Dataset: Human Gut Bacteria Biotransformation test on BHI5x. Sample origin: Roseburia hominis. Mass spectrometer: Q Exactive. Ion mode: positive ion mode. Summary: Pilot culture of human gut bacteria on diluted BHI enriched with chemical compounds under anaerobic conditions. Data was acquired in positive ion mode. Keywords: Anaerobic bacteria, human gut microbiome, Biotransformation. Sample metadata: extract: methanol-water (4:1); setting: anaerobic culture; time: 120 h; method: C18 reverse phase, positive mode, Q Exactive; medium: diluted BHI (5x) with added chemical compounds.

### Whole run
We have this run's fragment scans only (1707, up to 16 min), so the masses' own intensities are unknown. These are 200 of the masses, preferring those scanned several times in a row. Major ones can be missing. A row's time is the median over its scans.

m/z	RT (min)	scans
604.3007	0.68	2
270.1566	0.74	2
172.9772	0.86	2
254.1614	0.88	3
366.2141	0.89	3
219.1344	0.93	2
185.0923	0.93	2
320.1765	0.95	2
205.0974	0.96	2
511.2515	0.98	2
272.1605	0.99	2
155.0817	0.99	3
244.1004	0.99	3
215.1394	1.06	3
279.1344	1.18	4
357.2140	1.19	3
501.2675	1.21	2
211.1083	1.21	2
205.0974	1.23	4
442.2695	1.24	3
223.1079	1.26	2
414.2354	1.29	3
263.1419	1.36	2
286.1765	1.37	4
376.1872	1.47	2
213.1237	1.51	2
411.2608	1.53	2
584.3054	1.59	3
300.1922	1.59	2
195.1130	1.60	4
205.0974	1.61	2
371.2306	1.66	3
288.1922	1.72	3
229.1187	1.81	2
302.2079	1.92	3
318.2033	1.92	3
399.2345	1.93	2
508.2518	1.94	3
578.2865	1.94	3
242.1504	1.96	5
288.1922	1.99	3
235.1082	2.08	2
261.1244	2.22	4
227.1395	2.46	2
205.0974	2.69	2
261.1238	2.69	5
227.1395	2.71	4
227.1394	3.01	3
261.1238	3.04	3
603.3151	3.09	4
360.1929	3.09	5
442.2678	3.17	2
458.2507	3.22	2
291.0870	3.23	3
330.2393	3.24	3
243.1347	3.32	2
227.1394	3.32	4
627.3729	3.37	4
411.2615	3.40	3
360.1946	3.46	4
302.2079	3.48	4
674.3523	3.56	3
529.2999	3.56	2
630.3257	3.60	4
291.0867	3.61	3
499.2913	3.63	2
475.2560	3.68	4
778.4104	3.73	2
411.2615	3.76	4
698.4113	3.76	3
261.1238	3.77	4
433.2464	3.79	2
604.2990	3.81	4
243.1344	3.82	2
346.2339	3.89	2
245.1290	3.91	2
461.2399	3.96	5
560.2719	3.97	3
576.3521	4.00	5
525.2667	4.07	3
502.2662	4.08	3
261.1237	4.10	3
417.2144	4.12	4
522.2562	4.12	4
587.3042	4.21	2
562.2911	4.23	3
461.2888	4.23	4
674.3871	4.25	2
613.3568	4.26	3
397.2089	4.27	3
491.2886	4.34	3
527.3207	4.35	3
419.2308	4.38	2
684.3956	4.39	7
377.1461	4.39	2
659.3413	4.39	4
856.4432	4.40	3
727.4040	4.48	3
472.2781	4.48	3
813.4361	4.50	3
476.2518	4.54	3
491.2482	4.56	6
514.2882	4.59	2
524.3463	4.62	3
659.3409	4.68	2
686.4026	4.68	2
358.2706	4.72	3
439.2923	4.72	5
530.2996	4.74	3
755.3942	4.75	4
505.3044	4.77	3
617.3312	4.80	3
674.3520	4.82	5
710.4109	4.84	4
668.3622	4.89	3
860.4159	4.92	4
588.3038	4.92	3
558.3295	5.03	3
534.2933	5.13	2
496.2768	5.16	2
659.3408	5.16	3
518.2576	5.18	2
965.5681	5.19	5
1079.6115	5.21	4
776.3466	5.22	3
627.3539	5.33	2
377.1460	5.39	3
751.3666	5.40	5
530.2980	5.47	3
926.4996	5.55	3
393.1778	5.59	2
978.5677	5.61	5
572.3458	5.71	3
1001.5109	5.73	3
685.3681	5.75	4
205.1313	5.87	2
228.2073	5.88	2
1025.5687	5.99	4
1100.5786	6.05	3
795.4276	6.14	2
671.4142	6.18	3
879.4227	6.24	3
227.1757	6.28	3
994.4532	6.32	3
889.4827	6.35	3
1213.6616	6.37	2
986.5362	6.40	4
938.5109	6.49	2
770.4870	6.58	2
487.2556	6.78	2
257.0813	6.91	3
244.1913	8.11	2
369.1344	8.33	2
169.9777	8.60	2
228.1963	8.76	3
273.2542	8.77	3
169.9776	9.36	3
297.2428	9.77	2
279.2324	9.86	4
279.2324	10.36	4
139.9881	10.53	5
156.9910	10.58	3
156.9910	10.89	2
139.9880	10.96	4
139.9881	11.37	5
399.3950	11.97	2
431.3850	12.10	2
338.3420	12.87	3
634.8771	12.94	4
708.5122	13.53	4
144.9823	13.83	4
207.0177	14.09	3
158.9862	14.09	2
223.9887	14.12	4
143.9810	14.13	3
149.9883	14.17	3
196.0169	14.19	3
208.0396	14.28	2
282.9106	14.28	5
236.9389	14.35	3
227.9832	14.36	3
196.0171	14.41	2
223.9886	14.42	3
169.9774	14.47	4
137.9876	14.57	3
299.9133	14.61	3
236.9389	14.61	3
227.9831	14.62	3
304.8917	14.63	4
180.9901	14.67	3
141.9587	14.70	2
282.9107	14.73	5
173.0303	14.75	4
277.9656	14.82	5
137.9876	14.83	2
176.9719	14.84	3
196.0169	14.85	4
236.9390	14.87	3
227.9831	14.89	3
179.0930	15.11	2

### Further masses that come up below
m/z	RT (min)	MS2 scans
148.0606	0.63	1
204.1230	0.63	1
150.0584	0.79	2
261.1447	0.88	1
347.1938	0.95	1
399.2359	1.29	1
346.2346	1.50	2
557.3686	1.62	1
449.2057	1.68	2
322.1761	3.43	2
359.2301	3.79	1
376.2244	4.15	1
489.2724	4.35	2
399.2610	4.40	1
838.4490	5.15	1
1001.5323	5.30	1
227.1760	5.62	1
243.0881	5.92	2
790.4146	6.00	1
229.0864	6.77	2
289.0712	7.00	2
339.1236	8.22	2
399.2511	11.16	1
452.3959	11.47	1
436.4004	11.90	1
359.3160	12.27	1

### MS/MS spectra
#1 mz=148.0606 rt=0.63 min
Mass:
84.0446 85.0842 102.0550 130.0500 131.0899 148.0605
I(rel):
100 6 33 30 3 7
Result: C5H9NO4, seen as [M+H]+. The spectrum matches glutamic acid, NC(CCC(=O)O)C(=O)O (MSI level 2).
Peak assignments: 84.0446 C4H6NO+ (loss of CH2O2 + H2O) | 102.0550 C4H8NO2+ (loss of CH2O2) | 130.0500 C5H8NO3+ (loss of H2O) | 148.0605 C5H10NO4+ precursor

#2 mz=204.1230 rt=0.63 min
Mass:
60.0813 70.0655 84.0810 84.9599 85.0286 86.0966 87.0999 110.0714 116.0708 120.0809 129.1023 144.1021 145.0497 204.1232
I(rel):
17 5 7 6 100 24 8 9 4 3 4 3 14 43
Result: Best structure, with high confidence: Acetylcarnitine, CC(=O)OC(CC(=O)O)C[N+](C)(C)C (C9H18NO4, [M]+). (p = 0.98).
Peak assignments: 60.0813 C3H10N+ protonated trimethylamine | 70.0655 C4H8N+ | 84.0810 C5H10N+ | 85.0286 C4H5O2+ acylcarnitine marker | 86.0966 C5H12N+ | 145.0497 C6H9O4+ (*CC(CC(=O)O)OC(C)=O) | 204.1232 C9H18NO4+ precursor
Structure candidates for C9H18NO4 [M]+, most likely first: Acetylcarnitine, CC(=O)OC(CC(=O)O)C[N+](C)(C)C (0.98) | not listed (0.02)

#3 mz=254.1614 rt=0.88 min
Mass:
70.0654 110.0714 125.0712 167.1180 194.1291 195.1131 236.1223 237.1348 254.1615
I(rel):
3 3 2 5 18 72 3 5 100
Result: [M+H]+ of C11H19N5O2; a weak lead is Verpacamide A, NC(N)=NCCCC1NC(=O)C2CCCN2C1=O or something close to it. (p = 0.60).
Peak assignments: 110.0714 C5H8N3+ | 167.1180 C9H15N2O+ (loss of C2H5N3O) | 194.1291 C10H16N3O+ (loss of CH4N2O) | 195.1131 C10H15N2O2+ (loss of CH5N3) | 237.1348 C11H17N4O2+ (loss of NH3) | 254.1615 C11H20N5O2+ precursor

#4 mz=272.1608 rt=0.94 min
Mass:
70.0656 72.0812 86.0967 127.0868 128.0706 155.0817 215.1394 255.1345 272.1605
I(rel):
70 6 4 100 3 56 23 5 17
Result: [M+H]+ of C12H21N3O4; a weak lead is Gly-Pro-Val, CC(C)C(NC(=O)C1CCCN1C(=O)CN)C(=O)O or something close to it. (p = 0.57).
Peak assignments: 70.0656 C4H8N+ | 72.0812 C4H10N+ | 127.0868 C6H11N2O+ | 155.0817 C7H11N2O2+ | 215.1394 C10H19N2O3+ (loss of C2H3NO) | 255.1345 C12H19N2O4+ (loss of NH3) | 272.1605 C12H22N3O4+ precursor

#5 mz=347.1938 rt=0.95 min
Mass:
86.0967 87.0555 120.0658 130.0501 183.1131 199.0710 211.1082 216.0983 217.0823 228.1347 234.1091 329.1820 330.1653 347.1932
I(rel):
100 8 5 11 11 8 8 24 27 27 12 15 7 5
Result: [M+H]+ of C14H26N4O6; a weak lead is Ile-Asn-Thr, CCC(C)C(N)C(=O)NC(CC(N)=O)C(=O)NC(C(=O)O)C(C)O or something close to it. (p = 0.52).
Peak assignments: 86.0967 C5H12N+ | 87.0555 C3H7N2O+ | 120.0658 C4H10NO3+ | 130.0501 C5H8NO3+ | 183.1131 C9H15N2O2+ | 199.0710 C8H11N2O4+ | 211.1082 C10H15N2O3+ | 216.0983 C8H14N3O4+ | 217.0823 C8H13N2O5+ | 228.1347 C10H18N3O3+ | 234.1091 C8H16N3O5+ | 329.1820 C14H25N4O5+ (loss of H2O) | 347.1932 C14H27N4O6+ precursor
Structure candidates for C14H26N4O6 [M+H]+, most likely first: Ile-Asn-Thr, CCC(C)C(N)C(=O)NC(CC(N)=O)C(=O)NC(C(=O)O)C(C)O (0.42) | Leu-Asn-Thr, CC(C)CC(N)C(=O)NC(CC(N)=O)C(=O)NC(C(=O)O)C(C)O (0.07) | not listed (0.51)

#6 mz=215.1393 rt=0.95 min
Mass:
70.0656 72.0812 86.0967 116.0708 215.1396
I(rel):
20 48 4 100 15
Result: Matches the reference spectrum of Valylproline. Formula C10H18N2O3, ion [M+H]+, structure CC(C)C(N)C(=O)N1CCCC1C(=O)O.
Peak assignments: 70.0656 C4H8N+ pyrrolinium (proline/pyrrolidine immonium) | 72.0812 C4H10N+ valine immonium | 86.0967 C5H12N+ | 116.0708 C5H10NO2+ (*N1CCCC1C(=O)O) | 215.1396 C10H19N2O3+ precursor

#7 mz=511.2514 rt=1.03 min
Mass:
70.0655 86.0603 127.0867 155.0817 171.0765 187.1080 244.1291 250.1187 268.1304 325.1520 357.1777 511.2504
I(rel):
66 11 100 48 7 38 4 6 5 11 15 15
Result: [M+H]+ of C22H34N6O8; a weak lead is CC(NC(=O)C1CCCN1C(=O)CNC(=O)C1CC(O)CN1C(=O)C1CCCN1C(=O)CN)C(=O)O or something close to it. (p = 0.65).
Peak assignments: 70.0655 C4H8N+ | 86.0603 C4H8NO+ | 127.0867 C6H11N2O+ | 155.0817 C7H11N2O2+ | 171.0765 C7H11N2O3+ | 187.1080 C8H15N2O3+ | 244.1291 C10H18N3O4+ | 250.1187 C12H16N3O3+ | 268.1304 C12H18N3O4+ | 325.1520 C14H21N4O5+ | 357.1777 C15H25N4O6+ | 511.2504 C22H35N6O8+ precursor

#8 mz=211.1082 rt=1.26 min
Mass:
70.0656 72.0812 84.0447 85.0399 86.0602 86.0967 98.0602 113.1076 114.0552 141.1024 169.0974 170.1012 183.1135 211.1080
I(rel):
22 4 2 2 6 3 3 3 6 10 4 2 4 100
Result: [M+H]+ of C10H14N2O3; a weak lead is Cyclic-Pro-hyp, O=C1C2CC(O)CN2C(=O)C2CCCN12 or something close to it. (p = 0.69). Class: Carboxylic acids and derivatives.
Peak assignments: 70.0656 C4H8N+ | 72.0812 C4H10N+ | 84.0447 C4H6NO+ | 85.0399 C3H5N2O+ | 86.0602 C4H8NO+ | 86.0967 C5H12N+ | 98.0602 C5H8NO+ | 113.1076 C6H13N2+ (loss of C4H2O3) | 114.0552 C5H8NO2+ (loss of C5H7NO) | 141.1024 C7H13N2O+ (loss of C3H2O2) | 169.0974 C8H13N2O2+ (loss of C2H2O) | 183.1135 C9H15N2O2+ (loss of CO) | 211.1080 C10H15N2O3+ precursor

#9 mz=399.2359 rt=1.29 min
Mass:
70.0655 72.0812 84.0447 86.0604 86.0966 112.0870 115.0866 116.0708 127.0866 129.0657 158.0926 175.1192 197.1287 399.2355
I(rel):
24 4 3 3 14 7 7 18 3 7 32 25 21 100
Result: C17H30N6O5, seen as [M+H]+. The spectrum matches Pyroglutamylisoleucylarginine, CCC(C)C(NC(=O)C1CCC(=O)N1)C(=O)NC(CCCN=C(N)N)C(=O)O (MSI level 2). Stereochemistry is not determined.
Peak assignments: 70.0655 C4H8N+ | 72.0812 C4H10N+ | 84.0447 C4H6NO+ | 86.0966 C5H12N+ | 112.0870 C5H10N3+ | 115.0866 C5H11N2O+ | 116.0708 C5H10NO2+ | 129.0657 C5H9N2O2+ | 158.0926 C6H12N3O2+ | 175.1192 C6H15N4O2+ | 197.1287 C10H17N2O2+ | 399.2355 C17H31N6O5+ precursor

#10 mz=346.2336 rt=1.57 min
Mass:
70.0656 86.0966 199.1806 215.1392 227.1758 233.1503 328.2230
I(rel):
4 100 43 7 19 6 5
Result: [M+H]+ of C16H31N3O5; a weak lead is Leu-Leu-Thr, CC(C)CC(N)C(=O)NC(CC(C)C)C(=O)NC(C(=O)O)C(C)O or something close to it. (p = 0.51).
Peak assignments: 86.0966 C5H12N+ | 199.1806 C11H23N2O+ | 215.1392 C10H19N2O3+ | 227.1758 C12H23N2O2+ | 233.1503 C10H21N2O4+ | 328.2230 C16H30N3O4+ (loss of H2O)

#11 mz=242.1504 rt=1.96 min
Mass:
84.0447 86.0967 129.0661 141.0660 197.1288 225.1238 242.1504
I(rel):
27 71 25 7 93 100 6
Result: [M+H]+ of C11H19N3O3; a weak lead is CC(C)CC1NC(=O)C(CCC(N)=O)NC1=O or something close to it. (p = 0.64).
Peak assignments: 84.0447 C4H6NO+ | 86.0967 C5H12N+ | 129.0661 C5H9N2O2+ | 141.0660 C6H9N2O2+ | 197.1288 C10H17N2O2+ (loss of CH3NO) | 225.1238 C11H17N2O3+ (loss of NH3) | 242.1504 C11H20N3O3+ precursor

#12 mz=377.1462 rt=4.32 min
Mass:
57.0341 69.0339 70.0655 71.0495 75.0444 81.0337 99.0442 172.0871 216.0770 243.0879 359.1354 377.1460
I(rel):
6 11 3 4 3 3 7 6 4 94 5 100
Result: [M+H]+, C17H20N4O6, Cc1cc2nc3c(O)nc(=O)nc-3n(CC(O)C(O)C(O)CO)c2cc1C, Riboflavin [level 2].
Peak assignments: 57.0341 C3H5O+ | 69.0339 C4H5O+ | 71.0495 C4H7O+ | 75.0444 C3H7O2+ | 81.0337 C5H5O+ | 99.0442 C5H7O2+ | 172.0871 C10H10N3+ | 216.0770 C11H10N3O2+ | 243.0879 C12H11N4O2+ (*n1c2nc(=O)nc(O)c-2nc2cc(C)c(C)cc21) | 359.1354 C17H19N4O5+ (loss of H2O) | 377.1460 C17H21N4O6+ precursor

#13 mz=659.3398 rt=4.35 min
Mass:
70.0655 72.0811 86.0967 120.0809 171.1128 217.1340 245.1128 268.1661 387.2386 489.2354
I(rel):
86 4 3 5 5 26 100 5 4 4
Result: [M+H]+ of C32H46N6O9; a weak lead is CC(NC(=O)C(N)C(C)C)C(=O)N1CCCC1C(=O)NC(Cc1ccccc1)C(=O)N1CCCC1C(=O)NC(CCC(=O)O)C(=O)O or something close to it. (p = 0.65). Class: Carboxylic acids and derivatives.
Peak assignments: 70.0655 C4H8N+ | 72.0811 C4H10N+ | 120.0809 C8H10N+ | 171.1128 C8H15N2O2+ | 217.1340 C13H17N2O+ | 245.1128 C10H17N2O5+ | 268.1661 C13H22N3O3+

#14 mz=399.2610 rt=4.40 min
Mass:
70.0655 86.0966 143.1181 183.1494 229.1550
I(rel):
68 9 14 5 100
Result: [M+H]+ of C19H34N4O5; a weak lead is CCC(C)C(NC(=O)C1CCCN1C(=O)C(NC(=O)C(C)N)C(C)C)C(=O)O or something close to it. (p = 0.52).
Peak assignments: 70.0655 C4H8N+ | 86.0966 C5H12N+ | 143.1181 C7H15N2O+ | 183.1494 C10H19N2O+ | 229.1550 C11H21N2O3+
Structure candidates for C19H34N4O5 [M+H]+, most likely first: CCC(C)C(NC(=O)C1CCCN1C(=O)C(NC(=O)C(C)N)C(C)C)C(=O)O (0.36) | CC(C)CC(NC(=O)C1CCCN1C(=O)C(NC(=O)C(C)N)C(C)C)C(=O)O (in silico) (0.03) | not listed (0.61)

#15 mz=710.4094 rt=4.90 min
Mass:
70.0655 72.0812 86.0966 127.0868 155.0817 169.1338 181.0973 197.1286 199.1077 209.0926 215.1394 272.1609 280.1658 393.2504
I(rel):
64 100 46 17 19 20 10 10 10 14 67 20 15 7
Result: Likely CC(C)CC(NC(=O)C(NC(=O)C1CCCN1C(=O)C(N)CCC(=O)O)C(C)C)C(=O)NCC(=O)N1CCCC1C(=O)NC(C(=O)O)C(C)C or a close isomer (C33H55N7O10, [M+H]+). (p = 0.74).
Peak assignments: 70.0655 C4H8N+ | 72.0812 C4H10N+ | 86.0966 C5H12N+ | 127.0868 C6H11N2O+ | 155.0817 C7H11N2O2+ | 169.1338 C9H17N2O+ | 181.0973 C9H13N2O2+ | 197.1286 C10H17N2O2+ | 199.1077 C9H15N2O3+ | 209.0926 C10H13N2O3+ | 215.1394 C10H19N2O3+ | 272.1609 C12H22N3O4+ | 280.1658 C14H22N3O3+ | 393.2504 C20H33N4O4+

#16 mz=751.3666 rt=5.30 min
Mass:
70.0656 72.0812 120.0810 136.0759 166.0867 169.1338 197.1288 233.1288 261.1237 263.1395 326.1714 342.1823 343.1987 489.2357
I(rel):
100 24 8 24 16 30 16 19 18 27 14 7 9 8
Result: [M+H]+ of C38H50N6O10; a weak lead is CC(C)C(NC(=O)C1CCCN1C(=O)C(N)Cc1ccc(O)cc1)C(=O)NC(CCC(=O)O)C(=O)N1CCCC1C(=O)NC(Cc1ccccc1)C(=O)O or something close to it. (p = 0.63). Class: Carboxylic acids and derivatives.
Peak assignments: 70.0656 C4H8N+ | 72.0812 C4H10N+ | 120.0810 C8H10N+ | 136.0759 C8H10NO+ | 166.0867 C9H12NO2+ | 169.1338 C9H17N2O+ | 197.1288 C10H17N2O2+ | 233.1288 C13H17N2O2+ | 261.1237 C14H17N2O3+ | 263.1395 C14H19N2O3+ | 326.1714 C15H24N3O5+ | 342.1823 C19H24N3O3+ | 343.1987 C15H27N4O5+ | 489.2357 C24H33N4O7+

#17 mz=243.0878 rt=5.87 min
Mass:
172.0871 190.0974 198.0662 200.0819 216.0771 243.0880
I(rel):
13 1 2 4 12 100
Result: lumichrome, C12H10N4O2, [M+H]+, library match (level 2). SMILES n1c2cc(C)c(C)cc2nc2c(O)nc(O)nc12.
Peak assignments: 172.0871 C10H10N3+ (loss of C2HNO2) | 198.0662 C11H8N3O+ (loss of CH3NO) | 200.0819 C11H10N3O+ (loss of HNCO) | 216.0771 C11H10N3O2+ (loss of HCN) | 243.0880 C12H11N4O2+ precursor

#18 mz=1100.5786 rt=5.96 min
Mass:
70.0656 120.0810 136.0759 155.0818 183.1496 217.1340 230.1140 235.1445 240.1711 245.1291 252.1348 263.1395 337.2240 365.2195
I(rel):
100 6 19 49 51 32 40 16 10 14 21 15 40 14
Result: [M+H]+ of C55H77N11O13; a weak lead is CCC(C)C(NC(=O)C1CCCN1C(=O)CNC(=O)C1CCCN1C(=O)C(Cc1ccccc1)NC(=O)C1CCCN1C(=O)C(Cc1ccc(O)cc1)NC(=O)C(N)C(C)C)C(=O)N1CCCC1C(=O)NC(CC(N)=O)C(=O)O or something close to it. (p = 0.56). Class: Carboxylic acids and derivatives.
Peak assignments: 70.0656 C4H8N+ | 120.0810 C8H10N+ | 136.0759 C8H10NO+ | 155.0818 C7H11N2O2+ | 183.1496 C10H19N2O+ | 217.1340 C13H17N2O+ | 230.1140 C9H16N3O4+ | 235.1445 C13H19N2O2+ | 240.1711 C12H22N3O2+ | 245.1291 C14H17N2O2+ | 252.1348 C12H18N3O3+ | 263.1395 C14H19N2O3+ | 337.2240 C17H29N4O3+

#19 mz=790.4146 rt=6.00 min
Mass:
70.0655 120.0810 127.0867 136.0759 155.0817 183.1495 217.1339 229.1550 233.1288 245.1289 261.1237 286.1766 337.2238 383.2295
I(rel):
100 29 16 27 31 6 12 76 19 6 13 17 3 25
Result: [M+H]+ of C41H55N7O9; a weak lead is CCC(C)C(NC(=O)C1CCCN1C(=O)CNC(=O)C1CCCN1C(=O)C(Cc1ccccc1)NC(=O)C1CCCN1C(=O)C(N)Cc1ccc(O)cc1)C(=O)O or something close to it. (p = 0.70).
Peak assignments: 70.0655 C4H8N+ | 120.0810 C8H10N+ | 127.0867 C6H11N2O+ | 136.0759 C8H10NO+ | 155.0817 C7H11N2O2+ | 183.1495 C10H19N2O+ | 217.1339 C13H17N2O+ | 229.1550 C11H21N2O3+ | 233.1288 C13H17N2O2+ | 245.1289 C14H17N2O2+ | 261.1237 C14H17N2O3+ | 286.1766 C13H24N3O4+ | 383.2295 C18H31N4O5+

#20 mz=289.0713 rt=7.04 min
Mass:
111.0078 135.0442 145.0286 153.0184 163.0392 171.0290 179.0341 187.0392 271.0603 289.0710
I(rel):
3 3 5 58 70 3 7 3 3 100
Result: Likely Eriodictyol, O=C1CC(c2ccc(O)c(O)c2)Oc2cc(O)cc(O)c21 or a close isomer (C15H12O6, [M+H]+). (p = 0.89). Class: Linear 1,3-diarylpropanoids.
Peak assignments: 111.0078 C5H3O3+ | 145.0286 C9H5O2+ | 153.0184 C7H5O4+ | 163.0392 C9H7O3+ | 171.0290 C7H7O5+ | 179.0341 C9H7O4+ | 187.0392 C11H7O3+ | 271.0603 C15H11O5+ (loss of H2O) | 289.0710 C15H13O6+ precursor
Structure candidates for C15H12O6 [M+H]+, most likely first: Eriodictyol, O=C1CC(c2ccc(O)c(O)c2)Oc2cc(O)cc(O)c21 (0.47) | 2',3,4,4',6'-pentahydroxychalcone, O=C(C=Cc1ccc(O)c(O)c1)c1c(O)cc(O)cc1O (0.22) | not listed (0.31)

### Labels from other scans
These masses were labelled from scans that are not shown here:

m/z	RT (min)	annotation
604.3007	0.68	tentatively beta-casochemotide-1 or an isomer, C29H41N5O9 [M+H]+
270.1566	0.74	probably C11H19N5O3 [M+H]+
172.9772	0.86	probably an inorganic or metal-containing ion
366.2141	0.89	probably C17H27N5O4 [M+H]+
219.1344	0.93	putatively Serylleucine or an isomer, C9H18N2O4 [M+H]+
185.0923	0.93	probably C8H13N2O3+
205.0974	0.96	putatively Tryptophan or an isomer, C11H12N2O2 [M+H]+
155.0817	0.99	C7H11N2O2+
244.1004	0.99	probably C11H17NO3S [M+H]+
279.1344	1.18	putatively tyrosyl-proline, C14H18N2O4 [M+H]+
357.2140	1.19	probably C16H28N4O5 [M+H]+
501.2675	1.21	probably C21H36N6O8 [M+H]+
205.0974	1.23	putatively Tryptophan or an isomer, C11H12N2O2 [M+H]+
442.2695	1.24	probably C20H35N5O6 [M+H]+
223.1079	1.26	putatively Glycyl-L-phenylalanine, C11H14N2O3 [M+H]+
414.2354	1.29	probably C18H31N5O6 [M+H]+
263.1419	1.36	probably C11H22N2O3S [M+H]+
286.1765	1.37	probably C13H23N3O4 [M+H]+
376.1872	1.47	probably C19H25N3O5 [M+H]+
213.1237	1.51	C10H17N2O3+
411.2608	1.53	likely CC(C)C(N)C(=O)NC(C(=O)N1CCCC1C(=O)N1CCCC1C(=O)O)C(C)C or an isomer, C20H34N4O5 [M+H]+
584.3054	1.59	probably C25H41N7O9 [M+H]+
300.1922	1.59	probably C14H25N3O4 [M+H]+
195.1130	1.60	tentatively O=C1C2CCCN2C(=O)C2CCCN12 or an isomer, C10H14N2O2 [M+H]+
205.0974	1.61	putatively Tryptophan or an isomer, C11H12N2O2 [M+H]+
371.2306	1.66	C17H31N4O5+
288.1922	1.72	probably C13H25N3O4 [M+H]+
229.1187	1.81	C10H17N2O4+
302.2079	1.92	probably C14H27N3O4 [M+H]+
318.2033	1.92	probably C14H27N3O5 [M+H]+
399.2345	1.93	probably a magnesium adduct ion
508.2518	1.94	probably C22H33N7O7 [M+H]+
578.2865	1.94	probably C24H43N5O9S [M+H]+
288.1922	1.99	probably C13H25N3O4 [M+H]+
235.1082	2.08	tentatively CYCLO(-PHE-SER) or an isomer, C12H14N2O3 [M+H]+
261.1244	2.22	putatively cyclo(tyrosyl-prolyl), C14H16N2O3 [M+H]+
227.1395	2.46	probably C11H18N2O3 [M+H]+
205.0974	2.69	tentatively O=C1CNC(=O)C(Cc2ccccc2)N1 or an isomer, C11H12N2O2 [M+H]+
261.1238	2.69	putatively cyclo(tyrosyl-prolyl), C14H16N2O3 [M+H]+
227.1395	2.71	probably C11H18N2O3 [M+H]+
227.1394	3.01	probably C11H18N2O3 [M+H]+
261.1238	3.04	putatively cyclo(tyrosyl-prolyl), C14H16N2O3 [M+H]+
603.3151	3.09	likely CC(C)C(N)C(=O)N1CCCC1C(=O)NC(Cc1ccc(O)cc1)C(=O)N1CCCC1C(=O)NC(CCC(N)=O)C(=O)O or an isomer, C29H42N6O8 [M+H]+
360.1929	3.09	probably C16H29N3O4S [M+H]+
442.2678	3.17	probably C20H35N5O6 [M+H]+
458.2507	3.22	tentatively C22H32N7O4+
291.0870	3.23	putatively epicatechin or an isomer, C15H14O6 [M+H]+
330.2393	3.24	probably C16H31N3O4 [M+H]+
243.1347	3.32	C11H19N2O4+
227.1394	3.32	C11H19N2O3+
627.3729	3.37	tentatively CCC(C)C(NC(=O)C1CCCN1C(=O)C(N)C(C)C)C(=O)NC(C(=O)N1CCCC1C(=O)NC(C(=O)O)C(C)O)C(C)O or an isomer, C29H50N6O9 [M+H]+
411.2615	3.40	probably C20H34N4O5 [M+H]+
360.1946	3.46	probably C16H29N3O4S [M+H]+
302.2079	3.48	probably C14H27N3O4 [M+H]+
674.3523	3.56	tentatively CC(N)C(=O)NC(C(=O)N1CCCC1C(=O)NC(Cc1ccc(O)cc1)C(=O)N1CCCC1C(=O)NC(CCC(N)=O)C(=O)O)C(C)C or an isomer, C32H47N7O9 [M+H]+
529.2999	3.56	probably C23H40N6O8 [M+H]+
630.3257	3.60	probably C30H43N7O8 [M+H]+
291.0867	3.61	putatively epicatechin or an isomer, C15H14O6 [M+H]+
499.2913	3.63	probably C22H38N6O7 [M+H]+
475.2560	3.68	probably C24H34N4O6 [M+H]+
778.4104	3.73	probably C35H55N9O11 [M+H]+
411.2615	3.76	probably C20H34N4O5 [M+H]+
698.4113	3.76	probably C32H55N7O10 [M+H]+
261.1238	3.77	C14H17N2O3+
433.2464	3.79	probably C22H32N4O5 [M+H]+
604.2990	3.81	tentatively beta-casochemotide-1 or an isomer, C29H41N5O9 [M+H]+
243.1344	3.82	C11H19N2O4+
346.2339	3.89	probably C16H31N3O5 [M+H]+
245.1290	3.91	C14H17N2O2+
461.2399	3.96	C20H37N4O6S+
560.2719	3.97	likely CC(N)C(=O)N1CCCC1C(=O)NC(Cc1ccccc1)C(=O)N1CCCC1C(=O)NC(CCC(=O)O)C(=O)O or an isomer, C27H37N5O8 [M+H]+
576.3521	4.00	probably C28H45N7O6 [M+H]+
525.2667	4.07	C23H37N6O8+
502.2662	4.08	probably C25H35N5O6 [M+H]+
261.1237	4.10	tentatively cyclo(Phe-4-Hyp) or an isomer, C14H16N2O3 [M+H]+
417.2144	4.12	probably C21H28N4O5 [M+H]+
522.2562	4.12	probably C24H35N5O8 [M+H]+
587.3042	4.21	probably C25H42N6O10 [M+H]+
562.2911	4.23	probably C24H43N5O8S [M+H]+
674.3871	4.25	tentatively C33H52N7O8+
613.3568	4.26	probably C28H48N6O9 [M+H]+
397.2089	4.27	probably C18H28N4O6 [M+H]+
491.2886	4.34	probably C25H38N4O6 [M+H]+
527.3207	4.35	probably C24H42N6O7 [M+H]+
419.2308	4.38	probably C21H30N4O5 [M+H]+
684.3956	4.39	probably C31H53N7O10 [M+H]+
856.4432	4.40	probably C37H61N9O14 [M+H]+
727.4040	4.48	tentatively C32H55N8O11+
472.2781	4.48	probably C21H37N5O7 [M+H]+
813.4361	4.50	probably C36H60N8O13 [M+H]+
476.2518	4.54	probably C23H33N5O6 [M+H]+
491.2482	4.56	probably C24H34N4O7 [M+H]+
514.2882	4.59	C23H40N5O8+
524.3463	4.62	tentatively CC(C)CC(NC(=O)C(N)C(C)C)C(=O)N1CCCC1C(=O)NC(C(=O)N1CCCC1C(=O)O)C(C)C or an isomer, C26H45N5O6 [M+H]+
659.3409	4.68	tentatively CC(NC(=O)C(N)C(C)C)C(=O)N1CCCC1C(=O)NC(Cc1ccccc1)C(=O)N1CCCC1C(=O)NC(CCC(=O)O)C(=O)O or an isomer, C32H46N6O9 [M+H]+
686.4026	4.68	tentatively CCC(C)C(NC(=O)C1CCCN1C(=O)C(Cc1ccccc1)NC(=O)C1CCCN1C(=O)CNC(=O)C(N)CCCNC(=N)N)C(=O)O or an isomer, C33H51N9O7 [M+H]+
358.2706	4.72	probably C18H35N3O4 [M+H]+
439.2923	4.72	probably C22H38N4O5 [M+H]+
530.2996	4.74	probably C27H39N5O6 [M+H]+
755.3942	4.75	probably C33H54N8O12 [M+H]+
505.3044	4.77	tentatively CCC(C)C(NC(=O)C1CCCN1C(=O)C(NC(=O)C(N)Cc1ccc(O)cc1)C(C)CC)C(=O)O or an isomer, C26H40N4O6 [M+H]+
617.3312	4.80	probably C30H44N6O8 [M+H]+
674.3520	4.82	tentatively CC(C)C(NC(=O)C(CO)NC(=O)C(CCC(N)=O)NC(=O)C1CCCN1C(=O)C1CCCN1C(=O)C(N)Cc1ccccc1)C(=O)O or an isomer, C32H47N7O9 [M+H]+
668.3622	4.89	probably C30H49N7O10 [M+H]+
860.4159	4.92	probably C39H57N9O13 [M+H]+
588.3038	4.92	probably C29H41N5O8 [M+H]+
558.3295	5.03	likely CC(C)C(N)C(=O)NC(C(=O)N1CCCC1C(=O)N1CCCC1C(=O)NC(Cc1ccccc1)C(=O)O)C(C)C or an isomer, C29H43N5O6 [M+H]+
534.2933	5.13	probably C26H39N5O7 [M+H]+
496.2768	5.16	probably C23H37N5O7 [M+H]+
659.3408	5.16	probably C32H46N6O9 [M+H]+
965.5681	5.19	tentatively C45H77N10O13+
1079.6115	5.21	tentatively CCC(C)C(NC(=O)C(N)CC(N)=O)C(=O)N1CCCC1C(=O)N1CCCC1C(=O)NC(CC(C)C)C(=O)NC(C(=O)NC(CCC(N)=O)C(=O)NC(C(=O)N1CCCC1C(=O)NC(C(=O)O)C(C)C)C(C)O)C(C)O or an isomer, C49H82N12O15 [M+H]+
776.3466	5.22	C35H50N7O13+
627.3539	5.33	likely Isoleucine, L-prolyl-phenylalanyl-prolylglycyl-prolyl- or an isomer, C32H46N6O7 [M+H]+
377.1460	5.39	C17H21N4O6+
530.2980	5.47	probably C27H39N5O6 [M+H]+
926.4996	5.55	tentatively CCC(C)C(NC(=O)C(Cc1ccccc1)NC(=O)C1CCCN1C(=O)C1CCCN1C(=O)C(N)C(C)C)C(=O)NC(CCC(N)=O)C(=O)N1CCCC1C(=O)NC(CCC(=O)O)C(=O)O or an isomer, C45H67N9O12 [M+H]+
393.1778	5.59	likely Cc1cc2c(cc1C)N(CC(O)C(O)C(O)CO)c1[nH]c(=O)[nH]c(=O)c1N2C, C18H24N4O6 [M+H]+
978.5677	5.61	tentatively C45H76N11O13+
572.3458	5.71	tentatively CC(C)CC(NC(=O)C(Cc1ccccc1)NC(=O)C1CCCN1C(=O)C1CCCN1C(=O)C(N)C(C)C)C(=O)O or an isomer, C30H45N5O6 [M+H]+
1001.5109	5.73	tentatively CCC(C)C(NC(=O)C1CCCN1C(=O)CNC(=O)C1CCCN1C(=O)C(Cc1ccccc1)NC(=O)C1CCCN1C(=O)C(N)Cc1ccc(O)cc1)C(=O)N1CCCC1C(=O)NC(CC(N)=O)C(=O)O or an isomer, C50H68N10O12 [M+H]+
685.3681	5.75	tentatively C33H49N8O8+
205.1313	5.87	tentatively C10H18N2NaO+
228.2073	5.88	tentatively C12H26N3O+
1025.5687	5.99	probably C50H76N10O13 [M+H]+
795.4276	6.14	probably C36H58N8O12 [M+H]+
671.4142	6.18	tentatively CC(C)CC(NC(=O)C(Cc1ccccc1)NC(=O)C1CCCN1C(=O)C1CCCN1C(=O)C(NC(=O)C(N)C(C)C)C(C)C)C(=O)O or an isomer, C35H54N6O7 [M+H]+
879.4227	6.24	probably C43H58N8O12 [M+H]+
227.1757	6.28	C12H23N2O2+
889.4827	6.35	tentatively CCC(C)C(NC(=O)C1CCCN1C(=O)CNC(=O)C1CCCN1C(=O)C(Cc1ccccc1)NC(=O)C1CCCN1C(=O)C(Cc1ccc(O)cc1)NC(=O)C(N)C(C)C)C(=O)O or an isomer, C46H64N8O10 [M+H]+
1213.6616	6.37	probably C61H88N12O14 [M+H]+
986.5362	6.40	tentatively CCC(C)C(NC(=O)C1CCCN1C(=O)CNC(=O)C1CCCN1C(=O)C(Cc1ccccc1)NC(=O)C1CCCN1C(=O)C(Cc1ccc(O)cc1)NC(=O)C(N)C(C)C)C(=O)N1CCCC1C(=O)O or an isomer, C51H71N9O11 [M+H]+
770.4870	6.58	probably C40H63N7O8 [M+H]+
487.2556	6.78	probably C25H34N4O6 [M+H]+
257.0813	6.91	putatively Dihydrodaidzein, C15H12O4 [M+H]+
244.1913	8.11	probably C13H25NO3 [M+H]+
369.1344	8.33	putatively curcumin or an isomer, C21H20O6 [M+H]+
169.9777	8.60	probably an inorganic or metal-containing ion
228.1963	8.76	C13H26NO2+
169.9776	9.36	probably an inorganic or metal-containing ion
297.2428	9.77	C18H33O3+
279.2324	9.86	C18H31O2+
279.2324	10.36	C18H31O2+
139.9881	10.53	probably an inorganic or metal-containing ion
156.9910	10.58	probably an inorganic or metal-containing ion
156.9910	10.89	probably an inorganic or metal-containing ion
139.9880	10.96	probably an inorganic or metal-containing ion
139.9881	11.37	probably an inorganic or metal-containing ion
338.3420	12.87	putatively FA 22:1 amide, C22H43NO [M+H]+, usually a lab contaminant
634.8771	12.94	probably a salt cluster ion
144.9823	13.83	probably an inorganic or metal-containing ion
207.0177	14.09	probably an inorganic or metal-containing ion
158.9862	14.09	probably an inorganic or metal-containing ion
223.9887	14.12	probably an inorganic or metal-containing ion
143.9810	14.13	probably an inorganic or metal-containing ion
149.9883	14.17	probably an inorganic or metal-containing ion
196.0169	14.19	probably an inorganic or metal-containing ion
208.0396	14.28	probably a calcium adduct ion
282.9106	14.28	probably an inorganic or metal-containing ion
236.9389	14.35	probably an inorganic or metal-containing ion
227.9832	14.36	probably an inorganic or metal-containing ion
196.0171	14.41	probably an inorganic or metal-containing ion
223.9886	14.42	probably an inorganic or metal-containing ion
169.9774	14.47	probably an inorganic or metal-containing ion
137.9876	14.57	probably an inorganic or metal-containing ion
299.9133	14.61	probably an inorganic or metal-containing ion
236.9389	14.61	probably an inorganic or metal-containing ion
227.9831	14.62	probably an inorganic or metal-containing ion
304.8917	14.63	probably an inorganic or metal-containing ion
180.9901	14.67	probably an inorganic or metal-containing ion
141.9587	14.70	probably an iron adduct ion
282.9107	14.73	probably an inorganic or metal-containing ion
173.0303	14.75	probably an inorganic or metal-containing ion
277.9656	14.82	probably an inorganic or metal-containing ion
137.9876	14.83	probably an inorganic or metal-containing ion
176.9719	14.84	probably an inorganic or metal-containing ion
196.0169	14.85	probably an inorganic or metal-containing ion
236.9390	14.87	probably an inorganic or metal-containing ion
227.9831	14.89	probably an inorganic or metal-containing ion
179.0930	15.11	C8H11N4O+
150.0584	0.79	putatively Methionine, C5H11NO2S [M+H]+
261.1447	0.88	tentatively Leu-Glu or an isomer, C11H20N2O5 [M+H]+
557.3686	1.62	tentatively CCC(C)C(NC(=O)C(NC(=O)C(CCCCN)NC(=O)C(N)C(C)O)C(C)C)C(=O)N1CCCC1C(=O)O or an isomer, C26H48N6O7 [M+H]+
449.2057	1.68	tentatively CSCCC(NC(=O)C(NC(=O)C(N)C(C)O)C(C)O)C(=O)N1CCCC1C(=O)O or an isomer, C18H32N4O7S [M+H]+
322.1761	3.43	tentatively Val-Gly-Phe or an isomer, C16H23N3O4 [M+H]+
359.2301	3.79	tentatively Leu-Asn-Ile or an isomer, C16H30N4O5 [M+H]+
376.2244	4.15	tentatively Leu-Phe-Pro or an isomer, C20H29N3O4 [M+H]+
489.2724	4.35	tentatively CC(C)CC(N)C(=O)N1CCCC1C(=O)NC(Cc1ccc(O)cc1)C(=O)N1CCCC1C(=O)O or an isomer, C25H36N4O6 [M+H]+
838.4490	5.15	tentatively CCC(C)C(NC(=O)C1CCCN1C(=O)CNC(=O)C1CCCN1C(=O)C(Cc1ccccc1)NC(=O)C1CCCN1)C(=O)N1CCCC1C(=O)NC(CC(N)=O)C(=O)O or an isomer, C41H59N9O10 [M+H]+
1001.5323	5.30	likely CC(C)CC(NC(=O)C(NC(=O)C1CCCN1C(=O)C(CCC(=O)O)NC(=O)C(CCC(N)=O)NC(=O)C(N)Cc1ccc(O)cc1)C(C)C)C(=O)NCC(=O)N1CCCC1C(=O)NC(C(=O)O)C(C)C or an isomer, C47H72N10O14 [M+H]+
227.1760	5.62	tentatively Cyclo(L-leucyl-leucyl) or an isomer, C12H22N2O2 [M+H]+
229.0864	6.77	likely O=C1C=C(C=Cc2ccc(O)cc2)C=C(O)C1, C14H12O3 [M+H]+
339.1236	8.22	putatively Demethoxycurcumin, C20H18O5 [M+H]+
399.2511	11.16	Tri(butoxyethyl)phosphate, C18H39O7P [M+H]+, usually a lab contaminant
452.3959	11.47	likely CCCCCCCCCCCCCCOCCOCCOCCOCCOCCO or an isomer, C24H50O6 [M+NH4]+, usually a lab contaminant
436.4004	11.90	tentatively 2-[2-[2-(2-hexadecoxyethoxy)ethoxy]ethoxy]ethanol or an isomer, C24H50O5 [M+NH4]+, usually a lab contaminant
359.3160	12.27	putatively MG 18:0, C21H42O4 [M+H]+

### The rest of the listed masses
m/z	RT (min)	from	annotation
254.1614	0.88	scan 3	tentatively Verpacamide A or an isomer, C11H19N5O2 [M+H]+
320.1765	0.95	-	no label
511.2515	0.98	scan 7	tentatively CC(NC(=O)C1CCCN1C(=O)CNC(=O)C1CC(O)CN1C(=O)C1CCCN1C(=O)CN)C(=O)O or an isomer, C22H34N6O8 [M+H]+
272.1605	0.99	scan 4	tentatively Gly-Pro-Val or an isomer, C12H21N3O4 [M+H]+
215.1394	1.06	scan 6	putatively Valylproline, C10H18N2O3 [M+H]+
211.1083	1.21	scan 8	tentatively Cyclic-Pro-hyp or an isomer, C10H14N2O3 [M+H]+
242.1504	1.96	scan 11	tentatively CC(C)CC1NC(=O)C(CCC(N)=O)NC1=O or an isomer, C11H19N3O3 [M+H]+
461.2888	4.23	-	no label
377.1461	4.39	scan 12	putatively Riboflavin, C17H20N4O6 [M+H]+
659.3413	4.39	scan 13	tentatively CC(NC(=O)C(N)C(C)C)C(=O)N1CCCC1C(=O)NC(Cc1ccccc1)C(=O)N1CCCC1C(=O)NC(CCC(=O)O)C(=O)O or an isomer, C32H46N6O9 [M+H]+
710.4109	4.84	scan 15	likely CC(C)CC(NC(=O)C(NC(=O)C1CCCN1C(=O)C(N)CCC(=O)O)C(C)C)C(=O)NCC(=O)N1CCCC1C(=O)NC(C(=O)O)C(C)C or an isomer, C33H55N7O10 [M+H]+
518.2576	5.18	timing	probably [M+Na]+ of the molecule that gives 496.2768 (C23H37N5O7)
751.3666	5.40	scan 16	tentatively CC(C)C(NC(=O)C1CCCN1C(=O)C(N)Cc1ccc(O)cc1)C(=O)NC(CCC(=O)O)C(=O)N1CCCC1C(=O)NC(Cc1ccccc1)C(=O)O or an isomer, C38H50N6O10 [M+H]+
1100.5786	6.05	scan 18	tentatively CCC(C)C(NC(=O)C1CCCN1C(=O)CNC(=O)C1CCCN1C(=O)C(Cc1ccccc1)NC(=O)C1CCCN1C(=O)C(Cc1ccc(O)cc1)NC(=O)C(N)C(C)C)C(=O)N1CCCC1C(=O)NC(CC(N)=O)C(=O)O or an isomer, C55H77N11O13 [M+H]+
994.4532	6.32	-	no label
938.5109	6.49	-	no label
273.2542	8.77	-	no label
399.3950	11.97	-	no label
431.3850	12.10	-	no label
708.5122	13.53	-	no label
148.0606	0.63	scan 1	putatively glutamic acid, C5H9NO4 [M+H]+
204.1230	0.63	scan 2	Acetylcarnitine, C9H18NO4 [M]+
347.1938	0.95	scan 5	tentatively Ile-Asn-Thr or an isomer, C14H26N4O6 [M+H]+
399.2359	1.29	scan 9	putatively Pyroglutamylisoleucylarginine or an isomer, C17H30N6O5 [M+H]+
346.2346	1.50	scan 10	tentatively Leu-Leu-Thr or an isomer, C16H31N3O5 [M+H]+
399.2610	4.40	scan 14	tentatively CCC(C)C(NC(=O)C1CCCN1C(=O)C(NC(=O)C(C)N)C(C)C)C(=O)O or an isomer, C19H34N4O5 [M+H]+
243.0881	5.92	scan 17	putatively lumichrome, C12H10N4O2 [M+H]+
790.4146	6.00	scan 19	tentatively CCC(C)C(NC(=O)C1CCCN1C(=O)CNC(=O)C1CCCN1C(=O)C(Cc1ccccc1)NC(=O)C1CCCN1C(=O)C(N)Cc1ccc(O)cc1)C(=O)O or an isomer, C41H55N7O9 [M+H]+
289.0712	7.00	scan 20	likely Eriodictyol or an isomer, C15H12O6 [M+H]+

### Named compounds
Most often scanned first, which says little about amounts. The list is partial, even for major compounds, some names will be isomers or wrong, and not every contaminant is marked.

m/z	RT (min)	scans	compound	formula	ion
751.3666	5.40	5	tentatively CC(C)C(NC(=O)C1CCCN1C(=O)C(N)Cc1ccc(O)cc1)C(=O)NC(CCC(=O)O)C(=O)N1CCCC1C(=O)NC(Cc1ccccc1)C(=O)O or an isomer	C38H50N6O10	[M+H]+
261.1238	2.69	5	putatively cyclo(tyrosyl-prolyl)	C14H16N2O3	[M+H]+
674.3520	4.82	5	tentatively CC(C)C(NC(=O)C(CO)NC(=O)C(CCC(N)=O)NC(=O)C1CCCN1C(=O)C1CCCN1C(=O)C(N)Cc1ccccc1)C(=O)O or an isomer	C32H47N7O9	[M+H]+
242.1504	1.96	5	tentatively CC(C)CC1NC(=O)C(CCC(N)=O)NC1=O or an isomer	C11H19N3O3	[M+H]+
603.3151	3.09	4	likely CC(C)C(N)C(=O)N1CCCC1C(=O)NC(Cc1ccc(O)cc1)C(=O)N1CCCC1C(=O)NC(CCC(N)=O)C(=O)O or an isomer	C29H42N6O8	[M+H]+
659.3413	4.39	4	tentatively CC(NC(=O)C(N)C(C)C)C(=O)N1CCCC1C(=O)NC(Cc1ccccc1)C(=O)N1CCCC1C(=O)NC(CCC(=O)O)C(=O)O or an isomer	C32H46N6O9	[M+H]+
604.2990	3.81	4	tentatively beta-casochemotide-1 or an isomer	C29H41N5O9	[M+H]+
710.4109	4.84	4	likely CC(C)CC(NC(=O)C(NC(=O)C1CCCN1C(=O)C(N)CCC(=O)O)C(C)C)C(=O)NCC(=O)N1CCCC1C(=O)NC(C(=O)O)C(C)C or an isomer	C33H55N7O10	[M+H]+
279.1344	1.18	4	putatively tyrosyl-proline	C14H18N2O4	[M+H]+
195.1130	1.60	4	tentatively O=C1C2CCCN2C(=O)C2CCCN12 or an isomer	C10H14N2O2	[M+H]+
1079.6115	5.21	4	tentatively CCC(C)C(NC(=O)C(N)CC(N)=O)C(=O)N1CCCC1C(=O)N1CCCC1C(=O)NC(CC(C)C)C(=O)NC(C(=O)NC(CCC(N)=O)C(=O)NC(C(=O)N1CCCC1C(=O)NC(C(=O)O)C(C)C)C(C)O)C(C)O or an isomer	C49H82N12O15	[M+H]+
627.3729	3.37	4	tentatively CCC(C)C(NC(=O)C1CCCN1C(=O)C(N)C(C)C)C(=O)NC(C(=O)N1CCCC1C(=O)NC(C(=O)O)C(C)O)C(C)O or an isomer	C29H50N6O9	[M+H]+
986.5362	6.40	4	tentatively CCC(C)C(NC(=O)C1CCCN1C(=O)CNC(=O)C1CCCN1C(=O)C(Cc1ccccc1)NC(=O)C1CCCN1C(=O)C(Cc1ccc(O)cc1)NC(=O)C(N)C(C)C)C(=O)N1CCCC1C(=O)O or an isomer	C51H71N9O11	[M+H]+
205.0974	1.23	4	putatively Tryptophan or an isomer	C11H12N2O2	[M+H]+
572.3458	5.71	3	tentatively CC(C)CC(NC(=O)C(Cc1ccccc1)NC(=O)C1CCCN1C(=O)C1CCCN1C(=O)C(N)C(C)C)C(=O)O or an isomer	C30H45N5O6	[M+H]+
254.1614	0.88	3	tentatively Verpacamide A or an isomer	C11H19N5O2	[M+H]+
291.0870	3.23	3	putatively epicatechin or an isomer	C15H14O6	[M+H]+
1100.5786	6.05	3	tentatively CCC(C)C(NC(=O)C1CCCN1C(=O)CNC(=O)C1CCCN1C(=O)C(Cc1ccccc1)NC(=O)C1CCCN1C(=O)C(Cc1ccc(O)cc1)NC(=O)C(N)C(C)C)C(=O)N1CCCC1C(=O)NC(CC(N)=O)C(=O)O or an isomer	C55H77N11O13	[M+H]+
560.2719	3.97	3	likely CC(N)C(=O)N1CCCC1C(=O)NC(Cc1ccccc1)C(=O)N1CCCC1C(=O)NC(CCC(=O)O)C(=O)O or an isomer	C27H37N5O8	[M+H]+
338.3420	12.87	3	putatively FA 22:1 amide, usually a lab contaminant	C22H43NO	[M+H]+
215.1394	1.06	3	putatively Valylproline	C10H18N2O3	[M+H]+
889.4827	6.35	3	tentatively CCC(C)C(NC(=O)C1CCCN1C(=O)CNC(=O)C1CCCN1C(=O)C(Cc1ccccc1)NC(=O)C1CCCN1C(=O)C(Cc1ccc(O)cc1)NC(=O)C(N)C(C)C)C(=O)O or an isomer	C46H64N8O10	[M+H]+
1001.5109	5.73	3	tentatively CCC(C)C(NC(=O)C1CCCN1C(=O)CNC(=O)C1CCCN1C(=O)C(Cc1ccccc1)NC(=O)C1CCCN1C(=O)C(N)Cc1ccc(O)cc1)C(=O)N1CCCC1C(=O)NC(CC(N)=O)C(=O)O or an isomer	C50H68N10O12	[M+H]+
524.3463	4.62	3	tentatively CC(C)CC(NC(=O)C(N)C(C)C)C(=O)N1CCCC1C(=O)NC(C(=O)N1CCCC1C(=O)O)C(C)C or an isomer	C26H45N5O6	[M+H]+
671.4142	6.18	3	tentatively CC(C)CC(NC(=O)C(Cc1ccccc1)NC(=O)C1CCCN1C(=O)C1CCCN1C(=O)C(NC(=O)C(N)C(C)C)C(C)C)C(=O)O or an isomer	C35H54N6O7	[M+H]+
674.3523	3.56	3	tentatively CC(N)C(=O)NC(C(=O)N1CCCC1C(=O)NC(Cc1ccc(O)cc1)C(=O)N1CCCC1C(=O)NC(CCC(N)=O)C(=O)O)C(C)C or an isomer	C32H47N7O9	[M+H]+
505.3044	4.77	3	tentatively CCC(C)C(NC(=O)C1CCCN1C(=O)C(NC(=O)C(N)Cc1ccc(O)cc1)C(C)CC)C(=O)O or an isomer	C26H40N4O6	[M+H]+
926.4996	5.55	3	tentatively CCC(C)C(NC(=O)C(Cc1ccccc1)NC(=O)C1CCCN1C(=O)C1CCCN1C(=O)C(N)C(C)C)C(=O)NC(CCC(N)=O)C(=O)N1CCCC1C(=O)NC(CCC(=O)O)C(=O)O or an isomer	C45H67N9O12	[M+H]+
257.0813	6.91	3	putatively Dihydrodaidzein	C15H12O4	[M+H]+
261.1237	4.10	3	tentatively cyclo(Phe-4-Hyp) or an isomer	C14H16N2O3	[M+H]+
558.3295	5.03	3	likely CC(C)C(N)C(=O)NC(C(=O)N1CCCC1C(=O)N1CCCC1C(=O)NC(Cc1ccccc1)C(=O)O)C(C)C or an isomer	C29H43N5O6	[M+H]+
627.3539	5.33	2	likely Isoleucine, L-prolyl-phenylalanyl-prolylglycyl-prolyl- or an isomer	C32H46N6O7	[M+H]+
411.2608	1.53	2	likely CC(C)C(N)C(=O)NC(C(=O)N1CCCC1C(=O)N1CCCC1C(=O)O)C(C)C or an isomer	C20H34N4O5	[M+H]+
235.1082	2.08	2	tentatively CYCLO(-PHE-SER) or an isomer	C12H14N2O3	[M+H]+
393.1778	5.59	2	likely Cc1cc2c(cc1C)N(CC(O)C(O)C(O)CO)c1[nH]c(=O)[nH]c(=O)c1N2C	C18H24N4O6	[M+H]+
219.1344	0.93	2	putatively Serylleucine or an isomer	C9H18N2O4	[M+H]+
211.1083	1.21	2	tentatively Cyclic-Pro-hyp or an isomer	C10H14N2O3	[M+H]+
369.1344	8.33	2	putatively curcumin or an isomer	C21H20O6	[M+H]+
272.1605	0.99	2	tentatively Gly-Pro-Val or an isomer	C12H21N3O4	[M+H]+
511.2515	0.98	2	tentatively CC(NC(=O)C1CCCN1C(=O)CNC(=O)C1CC(O)CN1C(=O)C1CCCN1C(=O)CN)C(=O)O or an isomer	C22H34N6O8	[M+H]+
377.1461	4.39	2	putatively Riboflavin	C17H20N4O6	[M+H]+
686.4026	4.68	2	tentatively CCC(C)C(NC(=O)C1CCCN1C(=O)C(Cc1ccccc1)NC(=O)C1CCCN1C(=O)CNC(=O)C(N)CCCNC(=N)N)C(=O)O or an isomer	C33H51N9O7	[M+H]+
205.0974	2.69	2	tentatively O=C1CNC(=O)C(Cc2ccccc2)N1 or an isomer	C11H12N2O2	[M+H]+
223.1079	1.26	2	putatively Glycyl-L-phenylalanine	C11H14N2O3	[M+H]+
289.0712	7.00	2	likely Eriodictyol or an isomer	C15H12O6	[M+H]+
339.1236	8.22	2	putatively Demethoxycurcumin	C20H18O5	[M+H]+
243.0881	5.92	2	putatively lumichrome	C12H10N4O2	[M+H]+
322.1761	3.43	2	tentatively Val-Gly-Phe or an isomer	C16H23N3O4	[M+H]+
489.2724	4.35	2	tentatively CC(C)CC(N)C(=O)N1CCCC1C(=O)NC(Cc1ccc(O)cc1)C(=O)N1CCCC1C(=O)O or an isomer	C25H36N4O6	[M+H]+
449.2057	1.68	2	tentatively CSCCC(NC(=O)C(NC(=O)C(N)C(C)O)C(C)O)C(=O)N1CCCC1C(=O)O or an isomer	C18H32N4O7S	[M+H]+
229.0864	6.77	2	likely O=C1C=C(C=Cc2ccc(O)cc2)C=C(O)C1	C14H12O3	[M+H]+
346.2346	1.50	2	tentatively Leu-Leu-Thr or an isomer	C16H31N3O5	[M+H]+
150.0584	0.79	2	putatively Methionine	C5H11NO2S	[M+H]+
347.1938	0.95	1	tentatively Ile-Asn-Thr or an isomer	C14H26N4O6	[M+H]+
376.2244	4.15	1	tentatively Leu-Phe-Pro or an isomer	C20H29N3O4	[M+H]+
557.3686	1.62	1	tentatively CCC(C)C(NC(=O)C(NC(=O)C(CCCCN)NC(=O)C(N)C(C)O)C(C)C)C(=O)N1CCCC1C(=O)O or an isomer	C26H48N6O7	[M+H]+
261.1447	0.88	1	tentatively Leu-Glu or an isomer	C11H20N2O5	[M+H]+
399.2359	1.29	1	putatively Pyroglutamylisoleucylarginine or an isomer	C17H30N6O5	[M+H]+
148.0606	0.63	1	putatively glutamic acid	C5H9NO4	[M+H]+
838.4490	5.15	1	tentatively CCC(C)C(NC(=O)C1CCCN1C(=O)CNC(=O)C1CCCN1C(=O)C(Cc1ccccc1)NC(=O)C1CCCN1)C(=O)N1CCCC1C(=O)NC(CC(N)=O)C(=O)O or an isomer	C41H59N9O10	[M+H]+
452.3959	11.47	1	likely CCCCCCCCCCCCCCOCCOCCOCCOCCOCCO or an isomer, usually a lab contaminant	C24H50O6	[M+NH4]+
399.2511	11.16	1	Tri(butoxyethyl)phosphate, usually a lab contaminant	C18H39O7P	[M+H]+
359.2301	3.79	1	tentatively Leu-Asn-Ile or an isomer	C16H30N4O5	[M+H]+
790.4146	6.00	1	tentatively CCC(C)C(NC(=O)C1CCCN1C(=O)CNC(=O)C1CCCN1C(=O)C(Cc1ccccc1)NC(=O)C1CCCN1C(=O)C(N)Cc1ccc(O)cc1)C(=O)O or an isomer	C41H55N7O9	[M+H]+
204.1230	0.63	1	Acetylcarnitine	C9H18NO4	[M]+
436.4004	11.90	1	tentatively 2-[2-[2-(2-hexadecoxyethoxy)ethoxy]ethoxy]ethanol or an isomer, usually a lab contaminant	C24H50O5	[M+NH4]+
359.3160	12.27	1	putatively MG 18:0	C21H42O4	[M+H]+
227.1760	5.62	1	tentatively Cyclo(L-leucyl-leucyl) or an isomer	C12H22N2O2	[M+H]+
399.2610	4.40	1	tentatively CCC(C)C(NC(=O)C1CCCN1C(=O)C(NC(=O)C(C)N)C(C)C)C(=O)O or an isomer	C19H34N4O5	[M+H]+
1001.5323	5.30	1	likely CC(C)CC(NC(=O)C(NC(=O)C1CCCN1C(=O)C(CCC(=O)O)NC(=O)C(CCC(N)=O)NC(=O)C(N)Cc1ccc(O)cc1)C(C)C)C(=O)NCC(=O)N1CCCC1C(=O)NC(C(=O)O)C(C)C or an isomer	C47H72N10O14	[M+H]+